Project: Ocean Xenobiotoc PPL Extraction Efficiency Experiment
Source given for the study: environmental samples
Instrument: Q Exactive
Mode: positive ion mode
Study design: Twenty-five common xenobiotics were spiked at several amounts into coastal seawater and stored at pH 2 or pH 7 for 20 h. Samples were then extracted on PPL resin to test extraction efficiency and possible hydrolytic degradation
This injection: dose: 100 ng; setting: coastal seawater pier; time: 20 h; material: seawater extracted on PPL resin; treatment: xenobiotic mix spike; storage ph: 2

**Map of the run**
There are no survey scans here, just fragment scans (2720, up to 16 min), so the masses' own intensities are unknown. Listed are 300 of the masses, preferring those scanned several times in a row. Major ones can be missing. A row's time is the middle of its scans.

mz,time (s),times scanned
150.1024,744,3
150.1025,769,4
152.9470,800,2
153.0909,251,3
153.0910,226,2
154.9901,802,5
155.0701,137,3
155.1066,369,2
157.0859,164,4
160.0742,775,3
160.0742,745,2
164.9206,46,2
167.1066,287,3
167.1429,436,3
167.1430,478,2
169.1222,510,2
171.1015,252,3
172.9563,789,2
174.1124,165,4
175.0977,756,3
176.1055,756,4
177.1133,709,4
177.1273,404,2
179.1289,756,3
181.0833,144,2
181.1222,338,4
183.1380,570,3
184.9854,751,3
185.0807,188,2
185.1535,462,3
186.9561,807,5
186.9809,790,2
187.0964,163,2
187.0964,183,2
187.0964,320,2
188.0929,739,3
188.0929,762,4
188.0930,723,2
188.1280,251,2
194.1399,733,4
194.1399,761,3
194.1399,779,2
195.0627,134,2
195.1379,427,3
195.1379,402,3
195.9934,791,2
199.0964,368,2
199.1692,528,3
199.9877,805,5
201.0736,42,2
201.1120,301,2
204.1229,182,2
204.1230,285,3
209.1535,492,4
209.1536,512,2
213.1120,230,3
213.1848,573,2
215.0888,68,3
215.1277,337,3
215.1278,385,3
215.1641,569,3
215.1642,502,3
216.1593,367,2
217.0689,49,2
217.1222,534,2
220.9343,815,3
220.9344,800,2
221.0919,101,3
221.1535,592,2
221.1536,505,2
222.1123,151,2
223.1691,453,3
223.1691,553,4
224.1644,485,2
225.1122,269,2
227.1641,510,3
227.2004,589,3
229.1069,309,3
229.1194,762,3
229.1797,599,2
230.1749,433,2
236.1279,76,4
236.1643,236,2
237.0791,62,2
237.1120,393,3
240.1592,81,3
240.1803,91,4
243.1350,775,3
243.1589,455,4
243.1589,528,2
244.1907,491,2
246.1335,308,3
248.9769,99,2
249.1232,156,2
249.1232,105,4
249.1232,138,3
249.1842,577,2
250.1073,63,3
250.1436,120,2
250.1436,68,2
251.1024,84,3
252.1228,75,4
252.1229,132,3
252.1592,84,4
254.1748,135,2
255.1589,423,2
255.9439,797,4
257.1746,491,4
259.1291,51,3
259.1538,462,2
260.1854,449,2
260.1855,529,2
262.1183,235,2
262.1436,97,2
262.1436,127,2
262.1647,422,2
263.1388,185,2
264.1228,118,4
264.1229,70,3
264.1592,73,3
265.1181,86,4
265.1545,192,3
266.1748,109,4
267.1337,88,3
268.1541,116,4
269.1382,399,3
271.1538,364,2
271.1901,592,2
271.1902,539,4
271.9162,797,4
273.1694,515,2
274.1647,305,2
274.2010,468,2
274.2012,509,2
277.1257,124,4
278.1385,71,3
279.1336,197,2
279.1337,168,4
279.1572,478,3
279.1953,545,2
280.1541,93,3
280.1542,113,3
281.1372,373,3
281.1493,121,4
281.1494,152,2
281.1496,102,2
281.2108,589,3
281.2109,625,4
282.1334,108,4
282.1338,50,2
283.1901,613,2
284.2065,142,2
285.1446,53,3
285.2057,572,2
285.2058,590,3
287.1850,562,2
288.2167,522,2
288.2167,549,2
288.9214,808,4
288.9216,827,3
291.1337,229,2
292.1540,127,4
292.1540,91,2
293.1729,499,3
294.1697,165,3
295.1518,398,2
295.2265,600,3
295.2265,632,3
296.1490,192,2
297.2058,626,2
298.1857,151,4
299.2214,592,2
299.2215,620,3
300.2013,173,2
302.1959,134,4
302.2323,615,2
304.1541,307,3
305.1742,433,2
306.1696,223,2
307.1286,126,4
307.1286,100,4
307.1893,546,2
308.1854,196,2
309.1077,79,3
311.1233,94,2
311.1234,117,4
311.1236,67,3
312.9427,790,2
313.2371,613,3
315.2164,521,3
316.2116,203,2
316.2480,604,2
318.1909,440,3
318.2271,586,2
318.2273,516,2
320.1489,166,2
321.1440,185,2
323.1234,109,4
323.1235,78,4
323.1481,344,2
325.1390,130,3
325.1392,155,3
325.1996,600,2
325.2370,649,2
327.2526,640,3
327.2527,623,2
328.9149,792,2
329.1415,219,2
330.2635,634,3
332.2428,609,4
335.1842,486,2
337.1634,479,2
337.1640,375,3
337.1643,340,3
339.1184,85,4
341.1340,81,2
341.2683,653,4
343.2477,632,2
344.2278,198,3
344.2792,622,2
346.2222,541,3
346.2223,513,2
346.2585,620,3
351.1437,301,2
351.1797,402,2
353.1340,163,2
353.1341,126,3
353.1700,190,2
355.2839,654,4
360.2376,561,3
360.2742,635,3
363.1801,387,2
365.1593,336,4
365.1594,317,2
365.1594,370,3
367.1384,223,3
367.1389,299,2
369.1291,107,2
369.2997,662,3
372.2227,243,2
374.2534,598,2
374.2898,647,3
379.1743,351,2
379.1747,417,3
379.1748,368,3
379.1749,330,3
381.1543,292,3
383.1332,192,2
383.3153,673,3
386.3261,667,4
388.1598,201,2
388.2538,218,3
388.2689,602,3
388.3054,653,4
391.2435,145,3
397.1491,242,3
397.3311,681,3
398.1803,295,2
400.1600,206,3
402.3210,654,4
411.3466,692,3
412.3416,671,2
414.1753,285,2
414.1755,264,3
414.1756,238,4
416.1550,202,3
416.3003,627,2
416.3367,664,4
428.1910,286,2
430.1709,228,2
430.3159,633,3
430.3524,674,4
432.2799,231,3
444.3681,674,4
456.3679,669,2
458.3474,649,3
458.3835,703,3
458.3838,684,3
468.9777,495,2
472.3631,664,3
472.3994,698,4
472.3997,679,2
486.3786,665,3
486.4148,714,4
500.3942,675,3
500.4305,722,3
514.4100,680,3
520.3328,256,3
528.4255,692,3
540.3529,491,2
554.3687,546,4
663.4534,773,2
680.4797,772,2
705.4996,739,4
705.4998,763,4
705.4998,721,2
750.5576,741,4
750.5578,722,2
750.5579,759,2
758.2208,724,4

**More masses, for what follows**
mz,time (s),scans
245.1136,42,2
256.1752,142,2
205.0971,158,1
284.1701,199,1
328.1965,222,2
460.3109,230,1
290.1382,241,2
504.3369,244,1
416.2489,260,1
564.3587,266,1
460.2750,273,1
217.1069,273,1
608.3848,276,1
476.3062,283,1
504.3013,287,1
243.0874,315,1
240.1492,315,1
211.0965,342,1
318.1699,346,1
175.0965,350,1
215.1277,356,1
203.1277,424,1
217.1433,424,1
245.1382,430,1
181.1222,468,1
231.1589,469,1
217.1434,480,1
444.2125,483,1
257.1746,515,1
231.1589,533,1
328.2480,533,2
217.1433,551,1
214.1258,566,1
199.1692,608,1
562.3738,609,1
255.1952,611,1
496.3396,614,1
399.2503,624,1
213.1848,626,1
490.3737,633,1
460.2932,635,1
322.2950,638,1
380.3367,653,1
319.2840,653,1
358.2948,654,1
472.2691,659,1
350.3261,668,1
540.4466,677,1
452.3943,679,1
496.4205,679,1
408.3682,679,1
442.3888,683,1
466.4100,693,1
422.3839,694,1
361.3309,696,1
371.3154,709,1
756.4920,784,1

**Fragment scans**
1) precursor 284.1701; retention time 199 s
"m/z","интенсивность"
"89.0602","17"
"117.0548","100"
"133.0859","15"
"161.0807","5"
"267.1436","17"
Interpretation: [M+NH4]+ of C11H22O7; best candidate, uncertain: COC(=O)COCCOCCOCCOCCO. Confidence 0.69. Class: Carboxylic acids and derivatives.
Ranked candidates for C11H22O7 [M+NH4]+: 0.69 COC(=O)COCCOCCOCCOCCO; 0.31 something else
Peak assignments: 89.0602 C4H9O2+; 117.0548 C5H9O3+; 267.1436 C11H23O7+ (loss of NH3)

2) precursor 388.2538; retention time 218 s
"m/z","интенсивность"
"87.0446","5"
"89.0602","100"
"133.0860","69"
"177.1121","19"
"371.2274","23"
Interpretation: Best structure, with high confidence: Octaethylene glycol, OCCOCCOCCOCCOCCOCCOCCOCCO (C16H34O9, [M+NH4]+). Confidence 0.91. Class: Organooxygen compounds.
Ranked candidates for C16H34O9 [M+NH4]+: 0.91 Octaethylene glycol, OCCOCCOCCOCCOCCOCCOCCOCCO; 0.09 something else
Peak assignments: 87.0446 C4H7O2+; 89.0602 C4H9O2+ (piece *CCOCCO); 177.1121 C8H17O4+ (piece *CCOCCOCCOCCO); 371.2274 C16H35O9+ (loss of NH3)

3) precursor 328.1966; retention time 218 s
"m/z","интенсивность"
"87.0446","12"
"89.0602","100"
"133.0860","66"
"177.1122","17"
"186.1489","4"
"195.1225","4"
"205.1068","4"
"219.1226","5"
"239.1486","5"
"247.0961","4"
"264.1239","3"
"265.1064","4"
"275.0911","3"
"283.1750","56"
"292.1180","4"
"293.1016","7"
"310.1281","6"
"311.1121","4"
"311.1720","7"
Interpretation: [M+NH4]+ of C13H26O8, probably O=COCCOCCOCCOCCOCCOCCO. Confidence 0.71.
Ranked candidates for C13H26O8 [M+NH4]+: 0.71 O=COCCOCCOCCOCCOCCOCCO; 0.29 something else
Peak assignments: 87.0446 C4H7O2+; 89.0602 C4H9O2+ (piece *CCOCCO); 177.1122 C8H17O4+ (piece *CCOCCOCCOCCO); 195.1225 C8H19O5+; 219.1226 C10H19O5+; 239.1486 C10H23O6+ (loss of C3H7NO2); 283.1750 C12H27O7+ (loss of CH3NO)

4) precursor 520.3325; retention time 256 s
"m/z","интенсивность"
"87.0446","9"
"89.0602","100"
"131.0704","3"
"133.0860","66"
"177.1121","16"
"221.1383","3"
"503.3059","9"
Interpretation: Level 2: undecaethylene glycol | C22H46O12 | [M+NH4]+ | OCCOCCOCCOCCOCCOCCOCCOCCOCCOCCOCCO. (Organic oxygen compounds > Organooxygen compounds).
Peak assignments: 87.0446 C4H7O2+; 89.0602 C4H9O2+ (piece *CCOCCO); 131.0704 C6H11O3+; 177.1121 C8H17O4+ (piece *CCOCCOCCOCCO); 221.1383 C10H21O5+ (piece *CCOCCOCCOCCOCCO); 503.3059 C22H47O12+ (loss of NH3)

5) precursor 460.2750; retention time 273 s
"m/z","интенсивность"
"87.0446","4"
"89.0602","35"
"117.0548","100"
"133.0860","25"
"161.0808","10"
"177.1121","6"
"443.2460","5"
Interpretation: [M+NH4]+ of C19H38O11, probably COC(=O)COCCOCCOCCOCCOCCOCCOCCOCCO. Confidence 0.74. Class: Carboxylic acids and derivatives.
Ranked candidates for C19H38O11 [M+NH4]+: 0.74 COC(=O)COCCOCCOCCOCCOCCOCCOCCOCCO; 0.05 O=C(O)CCOCCOCCOCCOCCOCCOCCOCCOCCO; 0.21 something else
Peak assignments: 89.0602 C4H9O2+ (piece *CCOCCO); 117.0548 C5H9O3+; 161.0808 C7H13O4+; 177.1121 C8H17O4+ (piece *CCOCCOCCOCCO)

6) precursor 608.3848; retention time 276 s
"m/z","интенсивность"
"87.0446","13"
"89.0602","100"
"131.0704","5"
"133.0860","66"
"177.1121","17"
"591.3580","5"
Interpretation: Tentative: HO-PEG13-OH (C26H54O14, [M+NH4]+), OCCOCCOCCOCCOCCOCCOCCOCCOCCOCCOCCOCCOCCO, or a close isomer.
Peak assignments: 87.0446 C4H7O2+; 89.0602 C4H9O2+; 177.1121 C8H17O4+

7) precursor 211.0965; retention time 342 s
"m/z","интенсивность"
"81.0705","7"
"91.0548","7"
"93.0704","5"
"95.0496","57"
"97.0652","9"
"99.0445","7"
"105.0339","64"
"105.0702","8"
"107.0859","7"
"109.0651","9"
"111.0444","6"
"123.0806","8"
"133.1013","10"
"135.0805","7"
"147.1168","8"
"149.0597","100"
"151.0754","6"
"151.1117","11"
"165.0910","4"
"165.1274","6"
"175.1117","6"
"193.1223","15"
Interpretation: [M+H]+ of C11H14O4; best candidate, uncertain: 2-(2-Hydroxyethoxy)ethyl benzoate, O=C(OCCOCCO)c1ccccc1. Confidence 0.55. Class: Benzene and substituted derivatives.
Ranked candidates for C11H14O4 [M+H]+: 0.55 2-(2-Hydroxyethoxy)ethyl benzoate, O=C(OCCOCCO)c1ccccc1; 0.45 something else
Peak assignments: 81.0705 C6H9+; 91.0548 C7H7+; 93.0704 C7H9+; 95.0496 C6H7O+; 97.0652 C6H9O+; 99.0445 C5H7O2+; 105.0339 C7H5O+; 105.0702 C8H9+; 107.0859 C8H11+; 109.0651 C7H9O+; 111.0444 C6H7O2+; 135.0805 C9H11O+ (loss of C2H4O3); 149.0597 C9H9O2+ (loss of C2H6O2); 151.0754 C9H11O2+ (loss of C2H4O2); 165.0910 C10H13O2+ (loss of CH2O2)

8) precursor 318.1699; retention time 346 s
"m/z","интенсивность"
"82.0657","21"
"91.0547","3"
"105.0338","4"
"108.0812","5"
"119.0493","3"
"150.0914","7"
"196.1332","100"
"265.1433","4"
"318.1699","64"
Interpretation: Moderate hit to cocaethylene, CCOC(=O)C1C(OC(=O)c2ccccc2)CC2CCC1N2C; C18H23NO4 as [M+H]+. The formula is firmer than the structure. (Benzenoids / Benzene and substituted derivatives).
Peak assignments: 82.0657 C5H8N+; 91.0547 C7H7+; 105.0338 C7H5O+; 108.0812 C7H10N+; 119.0493 C8H7O+; 150.0914 C9H12NO+; 196.1332 C11H18NO2+; 318.1699 C18H24NO4+ (precursor)

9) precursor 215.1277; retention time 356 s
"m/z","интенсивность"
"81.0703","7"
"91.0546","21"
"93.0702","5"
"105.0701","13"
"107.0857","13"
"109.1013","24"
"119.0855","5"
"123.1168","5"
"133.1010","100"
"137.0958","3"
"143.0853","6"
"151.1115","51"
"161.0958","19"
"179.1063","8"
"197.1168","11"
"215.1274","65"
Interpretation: Tentatively the lipid FA 11:2;O2 (C11H18O4, [M+H]+). Confidence 0.61.
Peak assignments: 81.0703 C6H9+; 91.0546 C7H7+; 93.0702 C7H9+; 105.0701 C8H9+; 107.0857 C8H11+; 109.1013 C8H13+; 119.0855 C9H11+; 123.1168 C9H15+ (loss of C2H4O4); 143.0853 C11H11+; 151.1115 C10H15O+ (loss of CH2O2 + H2O); 161.0958 C11H13O+ (loss of 3 H2O); 179.1063 C11H15O2+ (loss of 2 H2O); 197.1168 C11H17O3+ (loss of H2O); 215.1274 C11H19O4+ (precursor)

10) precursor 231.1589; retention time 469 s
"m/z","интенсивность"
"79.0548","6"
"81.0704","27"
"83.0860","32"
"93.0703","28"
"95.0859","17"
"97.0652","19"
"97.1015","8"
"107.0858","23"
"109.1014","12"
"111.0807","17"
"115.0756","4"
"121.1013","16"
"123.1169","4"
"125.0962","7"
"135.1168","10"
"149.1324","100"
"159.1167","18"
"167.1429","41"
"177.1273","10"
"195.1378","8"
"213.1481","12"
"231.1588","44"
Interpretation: [M+H]+ of Dodecanedioic acid (C12H22O4); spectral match. O=C(O)CCCCCCCCCCC(=O)O Chain, branch and double-bond positions are not determined. (Lipids and lipid-like molecules > Fatty Acyls).
Peak assignments: 79.0548 C6H7+; 81.0704 C6H9+; 83.0860 C6H11+; 93.0703 C7H9+; 95.0859 C7H11+; 97.0652 C6H9O+; 97.1015 C7H13+; 107.0858 C8H11+; 109.1014 C8H13+; 111.0807 C7H11O+; 115.0756 C6H11O2+; 123.1169 C9H15+; 125.0962 C8H13O+; 135.1168 C10H15+; 149.1324 C11H17+; 159.1167 C12H15+; 167.1429 C11H19O+ (loss of CH2O2 + H2O); 177.1273 C12H17O+ (loss of 3 H2O); 195.1378 C12H19O2+ (loss of 2 H2O); 213.1481 C12H21O3+ (loss of H2O); 231.1588 C12H23O4+ (precursor)

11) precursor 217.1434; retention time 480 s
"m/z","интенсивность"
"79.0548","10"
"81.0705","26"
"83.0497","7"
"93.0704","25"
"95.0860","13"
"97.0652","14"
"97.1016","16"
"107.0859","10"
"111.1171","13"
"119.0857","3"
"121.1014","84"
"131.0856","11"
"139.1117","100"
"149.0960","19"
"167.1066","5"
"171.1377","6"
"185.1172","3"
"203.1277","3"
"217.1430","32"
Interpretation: Neutral formula C11H20O4 ([M+H]+); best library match 10-Methoxy-10-oxodecanoic acid, SMILES COC(=O)CCCCCCCCC(=O)O. In shorthand, FA 10:1;O2 methyl ester. Class: Hydroxy acids and derivatives.
Peak assignments: 79.0548 C6H7+; 81.0705 C6H9+; 83.0497 C5H7O+; 93.0704 C7H9+; 95.0860 C7H11+; 97.0652 C6H9O+; 97.1016 C7H13+; 107.0859 C8H11+; 111.1171 C8H15+; 119.0857 C9H11+; 131.0856 C10H11+; 139.1117 C9H15O+ (loss of C2H6O3); 149.0960 C10H13O+; 167.1066 C10H15O2+; 171.1377 C10H19O2+ (loss of CH2O2); 185.1172 C10H17O3+ (loss of CH4O); 203.1277 C10H19O4+ (loss of CH2); 217.1430 C11H21O4+ (precursor)

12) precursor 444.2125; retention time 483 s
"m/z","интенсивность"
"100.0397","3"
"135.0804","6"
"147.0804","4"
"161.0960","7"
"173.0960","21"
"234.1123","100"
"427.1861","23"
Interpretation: [M+NH4]+ of C23H26N2O6, probably CC(C)(c1ccc(OCC2CNC(=O)O2)cc1)c1ccc(OCC2CNC(=O)O2)cc1. Confidence 0.73. Class: Benzene and substituted derivatives.
Ranked candidates for C23H26N2O6 [M+NH4]+: 0.73 CC(C)(c1ccc(OCC2CNC(=O)O2)cc1)c1ccc(OCC2CNC(=O)O2)cc1; 0.27 something else
Peak assignments: 135.0804 C9H11O+; 147.0804 C10H11O+; 161.0960 C11H13O+; 173.0960 C12H13O+; 234.1123 C13H16NO3+ (piece *C(C)(C)c1ccc(OCC2CNC(=O)O2)cc1); 427.1861 C23H27N2O6+ (loss of NH3)

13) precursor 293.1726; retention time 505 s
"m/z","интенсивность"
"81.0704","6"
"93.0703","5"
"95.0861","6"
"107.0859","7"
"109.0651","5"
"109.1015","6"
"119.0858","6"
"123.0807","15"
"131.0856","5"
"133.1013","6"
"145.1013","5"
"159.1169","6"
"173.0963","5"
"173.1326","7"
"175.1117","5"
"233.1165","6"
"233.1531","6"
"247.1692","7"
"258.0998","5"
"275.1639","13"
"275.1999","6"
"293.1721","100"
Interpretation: Tentatively the lipid FA 15:2;O2 (C15H26O4, [M+Na]+). This ion alone may not settle the call. Confidence 0.51.
Peak assignments: 81.0704 C6H9+; 93.0703 C7H9+; 95.0861 C7H11+; 107.0859 C8H11+; 109.0651 C7H9O+; 109.1015 C8H13+; 119.0858 C9H11+; 131.0856 C10H11+; 145.1013 C11H13+; 159.1169 C12H15+; 173.0963 C12H13O+; 173.1326 C13H17+; 175.1117 C12H15O+; 293.1721 C15H26NaO4+ (precursor)

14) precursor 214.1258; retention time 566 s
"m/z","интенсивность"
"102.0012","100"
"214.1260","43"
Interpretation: [M+H]+ of C11H19NOS, probably Octhilinone, CCCCCCCCn1sccc1=O. A better scan would help confirm this. Confidence 0.88.
Ranked candidates for C11H19NOS [M+H]+: 0.88 Octhilinone, CCCCCCCCn1sccc1=O; 0.12 something else
Peak assignments: 102.0012 C3H4NOS+; 214.1260 C11H20NOS+ (precursor)

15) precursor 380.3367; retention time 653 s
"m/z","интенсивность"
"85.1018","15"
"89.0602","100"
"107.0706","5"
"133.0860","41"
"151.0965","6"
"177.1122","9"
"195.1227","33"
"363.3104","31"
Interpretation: [M+NH4]+ of C20H42O5; probably 3,6,9,12-Tetraoxatetracosan-1-ol, CCCCCCCCCCCCOCCOCCOCCOCCO or a near isomer. Confidence 0.83. Class: Organooxygen compounds.
Peak assignments: 85.1018 C6H13+; 107.0706 C4H11O3+; 151.0965 C6H15O4+; 195.1227 C8H19O5+; 363.3104 C20H43O5+ (loss of NH3)

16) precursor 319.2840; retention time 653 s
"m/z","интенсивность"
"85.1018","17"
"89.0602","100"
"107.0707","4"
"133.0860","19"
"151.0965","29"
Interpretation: Formula C18H38O4, ion [M+H]+. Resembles Triethylene Glycol Monododecyl Ether (CCCCCCCCCCCCOCCOCCOCCO) but not peak for peak; possibly an isomer. Branching and double-bond position are not determined by this spectrum.
Peak assignments: 85.1018 C6H13+; 107.0707 C4H11O3+; 151.0965 C6H15O4+

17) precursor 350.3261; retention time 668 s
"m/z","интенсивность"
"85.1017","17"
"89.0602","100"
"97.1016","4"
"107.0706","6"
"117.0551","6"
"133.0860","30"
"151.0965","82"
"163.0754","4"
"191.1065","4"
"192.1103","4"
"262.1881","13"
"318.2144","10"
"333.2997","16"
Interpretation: Tentatively 2-[2-(2-tridecoxyethoxy)ethoxy]ethanol, CCCCCCCCCCCCCOCCOCCOCCO or a related isomer (C19H40O4, [M+NH4]+). Confidence 0.56. Class: Organooxygen compounds.
Peak assignments: 85.1017 C6H13+; 107.0706 C4H11O3+; 117.0551 C5H9O3+; 151.0965 C6H15O4+

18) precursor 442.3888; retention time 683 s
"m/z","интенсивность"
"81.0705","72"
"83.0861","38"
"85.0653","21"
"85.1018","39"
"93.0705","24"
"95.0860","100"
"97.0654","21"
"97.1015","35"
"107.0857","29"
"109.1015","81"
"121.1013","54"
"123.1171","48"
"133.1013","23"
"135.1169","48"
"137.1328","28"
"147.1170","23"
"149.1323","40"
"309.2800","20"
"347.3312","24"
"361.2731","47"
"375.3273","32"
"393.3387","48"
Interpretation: Tentatively the lipid FA 25:2;O2 methyl ester (C26H48O4, [M+NH4]+). Confidence 0.54.
Peak assignments: 81.0705 C6H9+; 83.0861 C6H11+; 85.0653 C5H9O+; 85.1018 C6H13+; 93.0705 C7H9+; 95.0860 C7H11+; 97.0654 C6H9O+; 97.1015 C7H13+; 107.0857 C8H11+; 109.1015 C8H13+; 123.1171 C9H15+; 135.1169 C10H15+; 137.1328 C10H17+; 147.1170 C11H15+; 149.1323 C11H17+; 309.2800 C20H37O2+; 347.3312 C24H43O+; 375.3273 C25H43O2+

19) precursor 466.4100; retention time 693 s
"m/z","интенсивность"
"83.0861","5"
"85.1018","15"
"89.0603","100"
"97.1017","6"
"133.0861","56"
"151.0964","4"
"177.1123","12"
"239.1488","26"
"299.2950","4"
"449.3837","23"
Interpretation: Tentatively CCCCCCCCCCCCCCCOCCOCCOCCOCCOCCO or a related isomer (C25H52O6, [M+NH4]+). Confidence 0.54. Class: Organooxygen compounds.
Peak assignments: 83.0861 C6H11+; 85.1018 C6H13+; 97.1017 C7H13+; 239.1488 C10H23O6+; 449.3837 C25H53O6+ (loss of NH3)

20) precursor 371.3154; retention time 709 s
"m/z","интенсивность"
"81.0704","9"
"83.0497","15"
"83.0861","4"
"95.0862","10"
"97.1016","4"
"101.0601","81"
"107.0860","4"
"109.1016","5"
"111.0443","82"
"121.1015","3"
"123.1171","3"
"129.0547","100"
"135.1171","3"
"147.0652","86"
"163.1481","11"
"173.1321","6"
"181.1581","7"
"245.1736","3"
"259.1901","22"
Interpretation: [M+H]+ of C22H42O4. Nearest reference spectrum Di(2-ethylhexyl) adipate, C(OC(=O)CCCCC(=O)OCC(CC)CCCC)C(CC)CCCC; the fit is partial, so an isomer is as likely. Class: Lipids and lipid-like molecules > Fatty Acyls.
Peak assignments: 83.0497 C5H7O+; 101.0601 C5H9O2+; 111.0443 C6H7O2+; 129.0547 C6H9O3+; 147.0652 C6H11O4+; 259.1901 C14H27O4+

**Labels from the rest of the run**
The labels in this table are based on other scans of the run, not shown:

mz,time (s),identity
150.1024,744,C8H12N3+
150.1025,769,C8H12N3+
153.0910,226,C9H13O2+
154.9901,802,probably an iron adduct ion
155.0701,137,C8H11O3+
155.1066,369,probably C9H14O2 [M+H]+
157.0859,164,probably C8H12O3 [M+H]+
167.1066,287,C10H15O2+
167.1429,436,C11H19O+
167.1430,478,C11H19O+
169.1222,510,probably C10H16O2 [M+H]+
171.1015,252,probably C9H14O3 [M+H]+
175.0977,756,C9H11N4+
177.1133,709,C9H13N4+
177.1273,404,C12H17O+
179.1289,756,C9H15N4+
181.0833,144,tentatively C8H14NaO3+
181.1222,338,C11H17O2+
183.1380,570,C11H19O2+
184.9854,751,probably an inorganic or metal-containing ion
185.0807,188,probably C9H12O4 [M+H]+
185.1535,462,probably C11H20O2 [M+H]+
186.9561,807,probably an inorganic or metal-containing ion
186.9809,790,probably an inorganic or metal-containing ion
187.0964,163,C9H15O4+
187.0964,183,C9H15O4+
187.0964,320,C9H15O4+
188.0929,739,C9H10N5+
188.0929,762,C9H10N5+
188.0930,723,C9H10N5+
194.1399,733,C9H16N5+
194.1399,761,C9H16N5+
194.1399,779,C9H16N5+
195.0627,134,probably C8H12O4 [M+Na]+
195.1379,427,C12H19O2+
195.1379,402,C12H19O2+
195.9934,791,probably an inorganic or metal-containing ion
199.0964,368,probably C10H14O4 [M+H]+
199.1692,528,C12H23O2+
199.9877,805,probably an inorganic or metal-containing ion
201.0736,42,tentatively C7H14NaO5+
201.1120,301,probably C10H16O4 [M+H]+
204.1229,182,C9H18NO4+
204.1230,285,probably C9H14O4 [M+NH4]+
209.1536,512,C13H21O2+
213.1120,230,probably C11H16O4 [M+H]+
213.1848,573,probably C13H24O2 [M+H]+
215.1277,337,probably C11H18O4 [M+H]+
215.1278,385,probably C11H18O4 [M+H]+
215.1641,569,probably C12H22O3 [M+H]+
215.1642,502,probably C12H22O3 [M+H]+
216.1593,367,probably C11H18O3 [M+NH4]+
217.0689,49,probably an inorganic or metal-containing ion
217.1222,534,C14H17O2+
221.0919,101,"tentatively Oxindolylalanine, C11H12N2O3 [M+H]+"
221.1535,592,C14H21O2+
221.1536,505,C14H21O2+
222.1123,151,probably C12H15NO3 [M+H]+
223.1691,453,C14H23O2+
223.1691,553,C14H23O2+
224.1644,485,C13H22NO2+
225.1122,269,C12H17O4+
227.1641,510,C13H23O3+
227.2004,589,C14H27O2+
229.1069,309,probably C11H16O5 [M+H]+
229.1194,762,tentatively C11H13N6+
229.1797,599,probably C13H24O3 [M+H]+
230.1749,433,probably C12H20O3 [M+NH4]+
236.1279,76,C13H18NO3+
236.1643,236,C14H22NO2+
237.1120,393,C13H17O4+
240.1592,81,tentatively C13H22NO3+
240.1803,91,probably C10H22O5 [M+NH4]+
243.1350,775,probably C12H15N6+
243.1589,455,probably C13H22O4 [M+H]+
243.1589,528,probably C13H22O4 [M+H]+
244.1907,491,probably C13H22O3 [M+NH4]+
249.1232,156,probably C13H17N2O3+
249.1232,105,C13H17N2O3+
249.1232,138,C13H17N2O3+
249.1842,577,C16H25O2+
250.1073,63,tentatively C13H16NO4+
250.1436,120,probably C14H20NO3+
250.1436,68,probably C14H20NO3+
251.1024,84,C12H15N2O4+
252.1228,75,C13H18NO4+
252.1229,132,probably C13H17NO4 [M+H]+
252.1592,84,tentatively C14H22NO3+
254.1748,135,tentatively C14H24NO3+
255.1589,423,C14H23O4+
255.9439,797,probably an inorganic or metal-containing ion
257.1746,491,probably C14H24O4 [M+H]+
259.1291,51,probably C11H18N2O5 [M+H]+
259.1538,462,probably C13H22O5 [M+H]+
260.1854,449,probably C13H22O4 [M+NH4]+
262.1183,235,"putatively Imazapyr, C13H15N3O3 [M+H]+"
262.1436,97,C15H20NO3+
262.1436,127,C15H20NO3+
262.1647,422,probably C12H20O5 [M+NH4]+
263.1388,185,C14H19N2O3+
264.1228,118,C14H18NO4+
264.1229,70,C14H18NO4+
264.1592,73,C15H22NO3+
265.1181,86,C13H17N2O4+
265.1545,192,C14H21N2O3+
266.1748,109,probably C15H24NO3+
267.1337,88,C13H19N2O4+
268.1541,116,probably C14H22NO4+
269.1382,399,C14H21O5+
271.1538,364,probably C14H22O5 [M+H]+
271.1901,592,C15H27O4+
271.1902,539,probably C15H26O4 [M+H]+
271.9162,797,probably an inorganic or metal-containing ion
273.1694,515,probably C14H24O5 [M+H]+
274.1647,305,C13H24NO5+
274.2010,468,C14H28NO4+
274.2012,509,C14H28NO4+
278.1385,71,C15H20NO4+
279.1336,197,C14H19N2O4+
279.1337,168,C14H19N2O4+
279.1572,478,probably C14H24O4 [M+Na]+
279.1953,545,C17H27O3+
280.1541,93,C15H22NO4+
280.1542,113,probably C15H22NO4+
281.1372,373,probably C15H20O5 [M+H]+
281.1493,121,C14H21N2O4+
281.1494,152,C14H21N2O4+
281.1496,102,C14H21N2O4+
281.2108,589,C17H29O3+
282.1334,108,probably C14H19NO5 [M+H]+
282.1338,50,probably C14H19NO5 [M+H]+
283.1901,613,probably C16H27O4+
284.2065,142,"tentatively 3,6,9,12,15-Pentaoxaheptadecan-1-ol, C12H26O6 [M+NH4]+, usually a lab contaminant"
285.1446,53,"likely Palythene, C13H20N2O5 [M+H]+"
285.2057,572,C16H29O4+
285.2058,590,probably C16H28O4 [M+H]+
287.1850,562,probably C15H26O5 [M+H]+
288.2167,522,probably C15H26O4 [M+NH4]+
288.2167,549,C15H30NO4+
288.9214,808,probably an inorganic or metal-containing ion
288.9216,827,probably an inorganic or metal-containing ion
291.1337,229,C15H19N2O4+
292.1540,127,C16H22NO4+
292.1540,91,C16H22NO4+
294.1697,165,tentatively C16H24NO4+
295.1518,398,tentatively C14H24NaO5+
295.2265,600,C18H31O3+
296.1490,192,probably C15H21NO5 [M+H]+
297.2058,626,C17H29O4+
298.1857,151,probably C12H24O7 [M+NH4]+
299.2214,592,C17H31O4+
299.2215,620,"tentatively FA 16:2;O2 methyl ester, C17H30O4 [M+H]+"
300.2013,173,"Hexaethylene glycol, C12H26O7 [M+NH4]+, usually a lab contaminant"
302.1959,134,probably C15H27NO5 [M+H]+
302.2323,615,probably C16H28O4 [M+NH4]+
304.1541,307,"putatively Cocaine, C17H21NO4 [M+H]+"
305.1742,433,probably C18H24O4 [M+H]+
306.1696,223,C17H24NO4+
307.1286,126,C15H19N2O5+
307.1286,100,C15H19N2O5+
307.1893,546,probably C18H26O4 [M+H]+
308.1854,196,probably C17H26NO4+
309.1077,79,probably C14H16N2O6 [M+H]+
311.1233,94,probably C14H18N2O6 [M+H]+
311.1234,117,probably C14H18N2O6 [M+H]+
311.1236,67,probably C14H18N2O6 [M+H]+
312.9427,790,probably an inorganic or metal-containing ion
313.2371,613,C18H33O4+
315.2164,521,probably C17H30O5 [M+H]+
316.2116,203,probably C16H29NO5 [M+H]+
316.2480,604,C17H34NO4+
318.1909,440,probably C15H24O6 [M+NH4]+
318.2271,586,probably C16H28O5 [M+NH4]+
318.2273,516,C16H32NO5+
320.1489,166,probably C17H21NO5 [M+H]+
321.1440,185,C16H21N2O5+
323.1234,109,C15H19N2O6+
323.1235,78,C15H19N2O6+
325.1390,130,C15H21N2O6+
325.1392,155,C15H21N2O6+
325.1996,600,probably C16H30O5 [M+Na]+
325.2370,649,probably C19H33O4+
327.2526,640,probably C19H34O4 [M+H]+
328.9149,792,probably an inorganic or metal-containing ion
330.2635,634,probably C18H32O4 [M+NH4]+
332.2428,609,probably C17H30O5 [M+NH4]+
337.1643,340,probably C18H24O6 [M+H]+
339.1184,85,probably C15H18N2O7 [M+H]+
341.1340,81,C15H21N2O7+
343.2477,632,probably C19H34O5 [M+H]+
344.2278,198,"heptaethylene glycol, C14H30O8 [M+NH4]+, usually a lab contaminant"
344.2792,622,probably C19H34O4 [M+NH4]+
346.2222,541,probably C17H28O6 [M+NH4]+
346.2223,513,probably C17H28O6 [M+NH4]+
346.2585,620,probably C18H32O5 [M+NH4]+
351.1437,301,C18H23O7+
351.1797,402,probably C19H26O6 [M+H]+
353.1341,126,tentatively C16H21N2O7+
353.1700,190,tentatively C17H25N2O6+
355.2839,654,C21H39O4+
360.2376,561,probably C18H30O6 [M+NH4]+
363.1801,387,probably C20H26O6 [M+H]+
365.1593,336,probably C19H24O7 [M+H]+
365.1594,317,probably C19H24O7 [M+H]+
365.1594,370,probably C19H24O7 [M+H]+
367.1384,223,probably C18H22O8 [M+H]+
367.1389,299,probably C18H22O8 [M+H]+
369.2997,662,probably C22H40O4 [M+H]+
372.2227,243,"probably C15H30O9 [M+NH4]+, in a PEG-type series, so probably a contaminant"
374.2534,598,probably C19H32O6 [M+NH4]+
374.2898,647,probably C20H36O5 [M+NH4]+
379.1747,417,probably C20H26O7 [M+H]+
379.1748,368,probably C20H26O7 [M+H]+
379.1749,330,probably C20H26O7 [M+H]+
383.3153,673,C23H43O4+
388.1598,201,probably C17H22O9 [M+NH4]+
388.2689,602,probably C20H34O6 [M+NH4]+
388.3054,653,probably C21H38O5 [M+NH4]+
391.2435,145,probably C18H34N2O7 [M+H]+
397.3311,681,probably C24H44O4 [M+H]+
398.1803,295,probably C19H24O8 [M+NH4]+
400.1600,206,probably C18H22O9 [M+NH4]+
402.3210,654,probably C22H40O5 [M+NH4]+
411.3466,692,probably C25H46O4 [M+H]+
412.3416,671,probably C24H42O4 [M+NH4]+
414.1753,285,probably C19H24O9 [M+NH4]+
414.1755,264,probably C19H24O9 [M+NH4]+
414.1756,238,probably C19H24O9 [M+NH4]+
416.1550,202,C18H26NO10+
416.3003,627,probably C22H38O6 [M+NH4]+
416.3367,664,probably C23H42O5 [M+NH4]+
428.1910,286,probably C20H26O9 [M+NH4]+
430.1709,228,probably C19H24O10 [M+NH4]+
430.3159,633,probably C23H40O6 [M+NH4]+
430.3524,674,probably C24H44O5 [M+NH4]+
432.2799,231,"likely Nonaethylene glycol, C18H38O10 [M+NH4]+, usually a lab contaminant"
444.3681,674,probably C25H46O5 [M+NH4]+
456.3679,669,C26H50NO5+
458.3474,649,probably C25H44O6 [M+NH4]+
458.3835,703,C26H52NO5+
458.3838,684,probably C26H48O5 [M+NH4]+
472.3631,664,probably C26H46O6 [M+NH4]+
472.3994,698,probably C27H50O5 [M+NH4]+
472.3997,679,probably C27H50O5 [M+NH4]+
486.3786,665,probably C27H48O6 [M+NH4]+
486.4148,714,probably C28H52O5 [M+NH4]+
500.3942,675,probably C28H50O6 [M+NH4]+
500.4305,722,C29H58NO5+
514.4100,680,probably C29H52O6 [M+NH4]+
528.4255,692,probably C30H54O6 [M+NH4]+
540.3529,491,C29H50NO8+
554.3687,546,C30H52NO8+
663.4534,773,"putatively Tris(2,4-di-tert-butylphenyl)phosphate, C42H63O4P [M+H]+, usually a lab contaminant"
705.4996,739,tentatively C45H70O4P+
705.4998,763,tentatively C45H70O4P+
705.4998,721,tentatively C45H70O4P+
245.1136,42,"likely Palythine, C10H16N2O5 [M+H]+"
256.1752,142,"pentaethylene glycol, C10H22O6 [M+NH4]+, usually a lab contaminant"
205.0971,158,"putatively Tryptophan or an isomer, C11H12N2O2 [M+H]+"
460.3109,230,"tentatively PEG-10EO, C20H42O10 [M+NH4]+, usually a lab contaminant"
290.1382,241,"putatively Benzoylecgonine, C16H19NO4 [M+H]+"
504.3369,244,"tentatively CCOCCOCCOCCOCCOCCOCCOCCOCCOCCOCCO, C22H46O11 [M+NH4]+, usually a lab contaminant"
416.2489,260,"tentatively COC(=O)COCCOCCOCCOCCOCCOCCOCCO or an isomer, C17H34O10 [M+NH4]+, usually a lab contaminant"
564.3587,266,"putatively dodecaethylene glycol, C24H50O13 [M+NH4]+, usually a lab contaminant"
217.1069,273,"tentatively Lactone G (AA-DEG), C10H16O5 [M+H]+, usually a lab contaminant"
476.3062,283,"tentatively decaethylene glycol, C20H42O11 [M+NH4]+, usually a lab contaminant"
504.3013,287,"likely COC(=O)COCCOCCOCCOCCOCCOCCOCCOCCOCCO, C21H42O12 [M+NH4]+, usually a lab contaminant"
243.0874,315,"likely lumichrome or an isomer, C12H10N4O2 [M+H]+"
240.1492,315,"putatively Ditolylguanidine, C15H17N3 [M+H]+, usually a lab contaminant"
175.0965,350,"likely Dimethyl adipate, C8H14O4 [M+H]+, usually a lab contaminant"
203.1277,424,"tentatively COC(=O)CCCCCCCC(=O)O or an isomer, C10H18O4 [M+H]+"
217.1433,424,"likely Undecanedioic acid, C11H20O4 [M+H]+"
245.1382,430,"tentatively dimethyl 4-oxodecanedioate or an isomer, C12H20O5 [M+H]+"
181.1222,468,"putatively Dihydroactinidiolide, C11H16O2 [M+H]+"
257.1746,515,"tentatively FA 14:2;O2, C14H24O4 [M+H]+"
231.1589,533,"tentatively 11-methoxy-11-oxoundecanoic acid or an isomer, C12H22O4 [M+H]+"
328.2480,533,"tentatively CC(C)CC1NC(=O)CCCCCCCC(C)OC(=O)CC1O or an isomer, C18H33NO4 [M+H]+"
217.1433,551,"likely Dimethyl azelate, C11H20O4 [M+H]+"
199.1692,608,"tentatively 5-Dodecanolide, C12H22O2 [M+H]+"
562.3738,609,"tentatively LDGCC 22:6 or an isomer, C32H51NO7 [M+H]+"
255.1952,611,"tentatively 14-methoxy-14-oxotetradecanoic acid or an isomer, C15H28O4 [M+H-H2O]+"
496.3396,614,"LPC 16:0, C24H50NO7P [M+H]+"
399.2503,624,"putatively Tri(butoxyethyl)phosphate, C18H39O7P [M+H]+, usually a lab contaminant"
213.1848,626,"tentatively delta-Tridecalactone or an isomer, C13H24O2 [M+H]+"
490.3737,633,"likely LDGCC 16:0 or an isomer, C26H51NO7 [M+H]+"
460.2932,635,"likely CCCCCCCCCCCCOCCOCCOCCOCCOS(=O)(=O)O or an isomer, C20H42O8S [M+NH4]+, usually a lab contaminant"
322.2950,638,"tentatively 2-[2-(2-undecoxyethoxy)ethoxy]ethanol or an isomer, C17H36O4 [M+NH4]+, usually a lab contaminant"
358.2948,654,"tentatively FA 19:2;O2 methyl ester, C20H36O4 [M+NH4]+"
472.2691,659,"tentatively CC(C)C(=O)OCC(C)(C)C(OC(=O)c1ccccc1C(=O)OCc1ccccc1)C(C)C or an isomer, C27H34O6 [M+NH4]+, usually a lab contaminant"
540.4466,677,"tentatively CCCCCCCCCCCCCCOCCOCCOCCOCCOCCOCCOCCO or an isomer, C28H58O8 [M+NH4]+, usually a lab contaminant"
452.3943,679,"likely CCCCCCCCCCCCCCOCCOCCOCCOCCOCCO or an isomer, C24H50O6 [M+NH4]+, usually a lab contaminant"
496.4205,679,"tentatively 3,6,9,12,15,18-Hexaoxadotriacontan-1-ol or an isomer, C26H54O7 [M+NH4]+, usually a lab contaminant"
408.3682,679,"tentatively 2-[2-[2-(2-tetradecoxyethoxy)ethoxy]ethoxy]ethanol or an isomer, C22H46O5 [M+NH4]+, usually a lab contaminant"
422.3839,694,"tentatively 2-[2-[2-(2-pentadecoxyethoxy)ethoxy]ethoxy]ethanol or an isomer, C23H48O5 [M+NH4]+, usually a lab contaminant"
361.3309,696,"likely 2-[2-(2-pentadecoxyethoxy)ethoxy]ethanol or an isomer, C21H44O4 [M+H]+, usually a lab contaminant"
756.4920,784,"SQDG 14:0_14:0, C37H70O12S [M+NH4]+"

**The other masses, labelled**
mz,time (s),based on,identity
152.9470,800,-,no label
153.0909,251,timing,probably [M+H-H2O]+ of the molecule that gives 171.1015 (C9H14O3)
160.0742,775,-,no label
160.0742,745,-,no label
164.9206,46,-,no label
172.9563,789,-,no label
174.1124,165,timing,probably [M+NH4]+ of the molecule that gives 157.0859 (C8H12O3)
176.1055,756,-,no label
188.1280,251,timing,probably [M+NH4]+ of the molecule that gives 171.1015 (C9H14O3)
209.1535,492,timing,probably [M+H-H2O]+ of the molecule that gives 244.1907 (C13H22O3)
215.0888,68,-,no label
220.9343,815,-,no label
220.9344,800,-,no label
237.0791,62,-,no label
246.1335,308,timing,probably [M+NH4]+ of the molecule that gives 229.1069 (C11H16O5)
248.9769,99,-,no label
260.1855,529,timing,probably [M+NH4]+ of the molecule that gives 243.1589 (C13H22O4)
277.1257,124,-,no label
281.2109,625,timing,probably [M+H-H2O]+ of the molecule that gives 299.2215 (tentatively FA 16:2;O2 methyl ester)
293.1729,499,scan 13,"tentatively FA 15:2;O2, C15H26O4 [M+Na]+"
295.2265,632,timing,probably [M+H-H2O]+ of the molecule that gives 330.2635 (C18H32O4)
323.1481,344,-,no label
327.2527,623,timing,probably [M+H]+ of the molecule that gives 344.2792 (C19H34O4)
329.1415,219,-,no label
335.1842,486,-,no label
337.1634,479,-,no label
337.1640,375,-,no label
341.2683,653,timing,probably [M+H]+ of the molecule that gives 358.2948 (tentatively FA 19:2;O2 methyl ester)
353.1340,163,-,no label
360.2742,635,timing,probably [M+NH4]+ of the molecule that gives 343.2477 (C19H34O5)
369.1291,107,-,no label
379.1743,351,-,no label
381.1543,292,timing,probably [M+H]+ of the molecule that gives 398.1803 (C19H24O8)
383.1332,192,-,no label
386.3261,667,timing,probably [M+NH4]+ of the molecule that gives 369.2997 (C22H40O4)
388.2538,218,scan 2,"Octaethylene glycol, C16H34O9 [M+NH4]+, usually a lab contaminant"
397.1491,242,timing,probably [M+H]+ of the molecule that gives 414.1756 (C19H24O9)
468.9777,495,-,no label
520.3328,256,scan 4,"putatively undecaethylene glycol, C22H46O12 [M+NH4]+, usually a lab contaminant"
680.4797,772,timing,"probably [M+NH4]+ of the molecule that gives 663.4534 (putatively Tris(2,4-di-tert-butylphenyl)phosphate), usually a lab contaminant"
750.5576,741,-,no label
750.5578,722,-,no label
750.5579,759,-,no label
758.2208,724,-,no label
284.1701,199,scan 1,"tentatively COC(=O)COCCOCCOCCOCCO, C11H22O7 [M+NH4]+, usually a lab contaminant"
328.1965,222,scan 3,"likely O=COCCOCCOCCOCCOCCOCCO, C13H26O8 [M+NH4]+, usually a lab contaminant"
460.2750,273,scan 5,"likely COC(=O)COCCOCCOCCOCCOCCOCCOCCOCCO, C19H38O11 [M+NH4]+, usually a lab contaminant"
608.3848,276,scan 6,"tentatively HO-PEG13-OH or an isomer, C26H54O14 [M+NH4]+, usually a lab contaminant"
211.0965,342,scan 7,"tentatively 2-(2-Hydroxyethoxy)ethyl benzoate, C11H14O4 [M+H]+, usually a lab contaminant"
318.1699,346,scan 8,"tentatively cocaethylene or an isomer, C18H23NO4 [M+H]+"
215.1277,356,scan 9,"tentatively FA 11:2;O2, C11H18O4 [M+H]+"
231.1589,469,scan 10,"putatively Dodecanedioic acid or an isomer, C12H22O4 [M+H]+"
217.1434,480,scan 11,"putatively 10-Methoxy-10-oxodecanoic acid, C11H20O4 [M+H]+, usually a lab contaminant"
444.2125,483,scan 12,"likely CC(C)(c1ccc(OCC2CNC(=O)O2)cc1)c1ccc(OCC2CNC(=O)O2)cc1, C23H26N2O6 [M+NH4]+, usually a lab contaminant"
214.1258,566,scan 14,"likely Octhilinone, C11H19NOS [M+H]+, usually a lab contaminant"
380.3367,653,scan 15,"likely 3,6,9,12-Tetraoxatetracosan-1-ol or an isomer, C20H42O5 [M+NH4]+, usually a lab contaminant"
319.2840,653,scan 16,"tentatively Triethylene Glycol Monododecyl Ether or an isomer, C18H38O4 [M+H]+, usually a lab contaminant"
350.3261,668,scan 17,"tentatively 2-[2-(2-tridecoxyethoxy)ethoxy]ethanol or an isomer, C19H40O4 [M+NH4]+, usually a lab contaminant"
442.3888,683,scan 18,"tentatively FA 25:2;O2 methyl ester, C26H48O4 [M+NH4]+"
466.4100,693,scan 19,"tentatively CCCCCCCCCCCCCCCOCCOCCOCCOCCOCCO or an isomer, C25H52O6 [M+NH4]+, usually a lab contaminant"
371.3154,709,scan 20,"tentatively Di(2-ethylhexyl) adipate or an isomer, C22H42O4 [M+H]+, usually a lab contaminant"

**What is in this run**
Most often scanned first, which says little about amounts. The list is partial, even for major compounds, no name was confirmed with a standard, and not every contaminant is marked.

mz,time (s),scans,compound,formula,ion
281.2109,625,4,tentatively FA 16:2;O2 methyl ester,C17H30O4,probably [M+H-H2O]+
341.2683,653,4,tentatively FA 19:2;O2 methyl ester,C20H36O4,probably [M+H]+
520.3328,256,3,"putatively undecaethylene glycol, usually a lab contaminant",C22H46O12,[M+NH4]+
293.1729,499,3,tentatively FA 15:2;O2,C15H26O4,[M+Na]+
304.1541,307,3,putatively Cocaine,C17H21NO4,[M+H]+
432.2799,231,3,"likely Nonaethylene glycol, usually a lab contaminant",C18H38O10,[M+NH4]+
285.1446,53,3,likely Palythene,C13H20N2O5,[M+H]+
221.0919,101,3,tentatively Oxindolylalanine,C11H12N2O3,[M+H]+
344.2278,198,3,"heptaethylene glycol, usually a lab contaminant",C14H30O8,[M+NH4]+
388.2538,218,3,"Octaethylene glycol, usually a lab contaminant",C16H34O9,[M+NH4]+
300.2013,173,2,"Hexaethylene glycol, usually a lab contaminant",C12H26O7,[M+NH4]+
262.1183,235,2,putatively Imazapyr,C13H15N3O3,[M+H]+
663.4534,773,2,"putatively Tris(2,4-di-tert-butylphenyl)phosphate, usually a lab contaminant",C42H63O4P,[M+H]+
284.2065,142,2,"tentatively 3,6,9,12,15-Pentaoxaheptadecan-1-ol, usually a lab contaminant",C12H26O6,[M+NH4]+
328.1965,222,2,"likely O=COCCOCCOCCOCCOCCOCCO, usually a lab contaminant",C13H26O8,[M+NH4]+
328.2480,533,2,tentatively CC(C)CC1NC(=O)CCCCCCCC(C)OC(=O)CC1O or an isomer,C18H33NO4,[M+H]+
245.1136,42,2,likely Palythine,C10H16N2O5,[M+H]+
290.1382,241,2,putatively Benzoylecgonine,C16H19NO4,[M+H]+
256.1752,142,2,"pentaethylene glycol, usually a lab contaminant",C10H22O6,[M+NH4]+
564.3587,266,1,"putatively dodecaethylene glycol, usually a lab contaminant",C24H50O13,[M+NH4]+
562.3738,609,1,tentatively LDGCC 22:6 or an isomer,C32H51NO7,[M+H]+
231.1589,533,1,tentatively 11-methoxy-11-oxoundecanoic acid or an isomer,C12H22O4,[M+H]+
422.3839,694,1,"tentatively 2-[2-[2-(2-pentadecoxyethoxy)ethoxy]ethoxy]ethanol or an isomer, usually a lab contaminant",C23H48O5,[M+NH4]+
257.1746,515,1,tentatively FA 14:2;O2,C14H24O4,[M+H]+
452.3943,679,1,"likely CCCCCCCCCCCCCCOCCOCCOCCOCCOCCO or an isomer, usually a lab contaminant",C24H50O6,[M+NH4]+
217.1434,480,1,"putatively 10-Methoxy-10-oxodecanoic acid, usually a lab contaminant",C11H20O4,[M+H]+
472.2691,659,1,"tentatively CC(C)C(=O)OCC(C)(C)C(OC(=O)c1ccccc1C(=O)OCc1ccccc1)C(C)C or an isomer, usually a lab contaminant",C27H34O6,[M+NH4]+
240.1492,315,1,"putatively Ditolylguanidine, usually a lab contaminant",C15H17N3,[M+H]+
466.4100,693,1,"tentatively CCCCCCCCCCCCCCCOCCOCCOCCOCCOCCO or an isomer, usually a lab contaminant",C25H52O6,[M+NH4]+
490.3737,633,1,likely LDGCC 16:0 or an isomer,C26H51NO7,[M+H]+
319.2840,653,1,"tentatively Triethylene Glycol Monododecyl Ether or an isomer, usually a lab contaminant",C18H38O4,[M+H]+
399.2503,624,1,"putatively Tri(butoxyethyl)phosphate, usually a lab contaminant",C18H39O7P,[M+H]+
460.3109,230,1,"tentatively PEG-10EO, usually a lab contaminant",C20H42O10,[M+NH4]+
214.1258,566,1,"likely Octhilinone, usually a lab contaminant",C11H19NOS,[M+H]+
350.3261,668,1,"tentatively 2-[2-(2-tridecoxyethoxy)ethoxy]ethanol or an isomer, usually a lab contaminant",C19H40O4,[M+NH4]+
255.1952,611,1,tentatively 14-methoxy-14-oxotetradecanoic acid or an isomer,C15H28O4,[M+H-H2O]+
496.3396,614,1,LPC 16:0,C24H50NO7P,[M+H]+
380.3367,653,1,"likely 3,6,9,12-Tetraoxatetracosan-1-ol or an isomer, usually a lab contaminant",C20H42O5,[M+NH4]+
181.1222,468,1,putatively Dihydroactinidiolide,C11H16O2,[M+H]+
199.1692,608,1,tentatively 5-Dodecanolide,C12H22O2,[M+H]+
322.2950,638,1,"tentatively 2-[2-(2-undecoxyethoxy)ethoxy]ethanol or an isomer, usually a lab contaminant",C17H36O4,[M+NH4]+
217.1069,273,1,"tentatively Lactone G (AA-DEG), usually a lab contaminant",C10H16O5,[M+H]+
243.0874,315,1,likely lumichrome or an isomer,C12H10N4O2,[M+H]+
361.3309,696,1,"likely 2-[2-(2-pentadecoxyethoxy)ethoxy]ethanol or an isomer, usually a lab contaminant",C21H44O4,[M+H]+
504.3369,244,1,"tentatively CCOCCOCCOCCOCCOCCOCCOCCOCCOCCOCCO, usually a lab contaminant",C22H46O11,[M+NH4]+
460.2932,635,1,"likely CCCCCCCCCCCCOCCOCCOCCOCCOS(=O)(=O)O or an isomer, usually a lab contaminant",C20H42O8S,[M+NH4]+
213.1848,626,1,tentatively delta-Tridecalactone or an isomer,C13H24O2,[M+H]+
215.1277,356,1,tentatively FA 11:2;O2,C11H18O4,[M+H]+
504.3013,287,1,"likely COC(=O)COCCOCCOCCOCCOCCOCCOCCOCCOCCO, usually a lab contaminant",C21H42O12,[M+NH4]+
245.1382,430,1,tentatively dimethyl 4-oxodecanedioate or an isomer,C12H20O5,[M+H]+
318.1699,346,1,tentatively cocaethylene or an isomer,C18H23NO4,[M+H]+
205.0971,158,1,putatively Tryptophan or an isomer,C11H12N2O2,[M+H]+
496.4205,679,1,"tentatively 3,6,9,12,15,18-Hexaoxadotriacontan-1-ol or an isomer, usually a lab contaminant",C26H54O7,[M+NH4]+
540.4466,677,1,"tentatively CCCCCCCCCCCCCCOCCOCCOCCOCCOCCOCCOCCO or an isomer, usually a lab contaminant",C28H58O8,[M+NH4]+
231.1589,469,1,putatively Dodecanedioic acid or an isomer,C12H22O4,[M+H]+
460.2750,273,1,"likely COC(=O)COCCOCCOCCOCCOCCOCCOCCOCCO, usually a lab contaminant",C19H38O11,[M+NH4]+
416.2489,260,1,"tentatively COC(=O)COCCOCCOCCOCCOCCOCCOCCO or an isomer, usually a lab contaminant",C17H34O10,[M+NH4]+
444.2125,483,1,"likely CC(C)(c1ccc(OCC2CNC(=O)O2)cc1)c1ccc(OCC2CNC(=O)O2)cc1, usually a lab contaminant",C23H26N2O6,[M+NH4]+
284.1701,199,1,"tentatively COC(=O)COCCOCCOCCOCCO, usually a lab contaminant",C11H22O7,[M+NH4]+
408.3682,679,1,"tentatively 2-[2-[2-(2-tetradecoxyethoxy)ethoxy]ethoxy]ethanol or an isomer, usually a lab contaminant",C22H46O5,[M+NH4]+
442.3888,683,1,tentatively FA 25:2;O2 methyl ester,C26H48O4,[M+NH4]+
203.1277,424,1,tentatively COC(=O)CCCCCCCC(=O)O or an isomer,C10H18O4,[M+H]+
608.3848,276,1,"tentatively HO-PEG13-OH or an isomer, usually a lab contaminant",C26H54O14,[M+NH4]+
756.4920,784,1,SQDG 14:0_14:0,C37H70O12S,[M+NH4]+
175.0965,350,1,"likely Dimethyl adipate, usually a lab contaminant",C8H14O4,[M+H]+
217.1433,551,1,likely Dimethyl azelate,C11H20O4,[M+H]+
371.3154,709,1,"tentatively Di(2-ethylhexyl) adipate or an isomer, usually a lab contaminant",C22H42O4,[M+H]+
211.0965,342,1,"tentatively 2-(2-Hydroxyethoxy)ethyl benzoate, usually a lab contaminant",C11H14O4,[M+H]+
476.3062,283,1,"tentatively decaethylene glycol, usually a lab contaminant",C20H42O11,[M+NH4]+
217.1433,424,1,likely Undecanedioic acid,C11H20O4,[M+H]+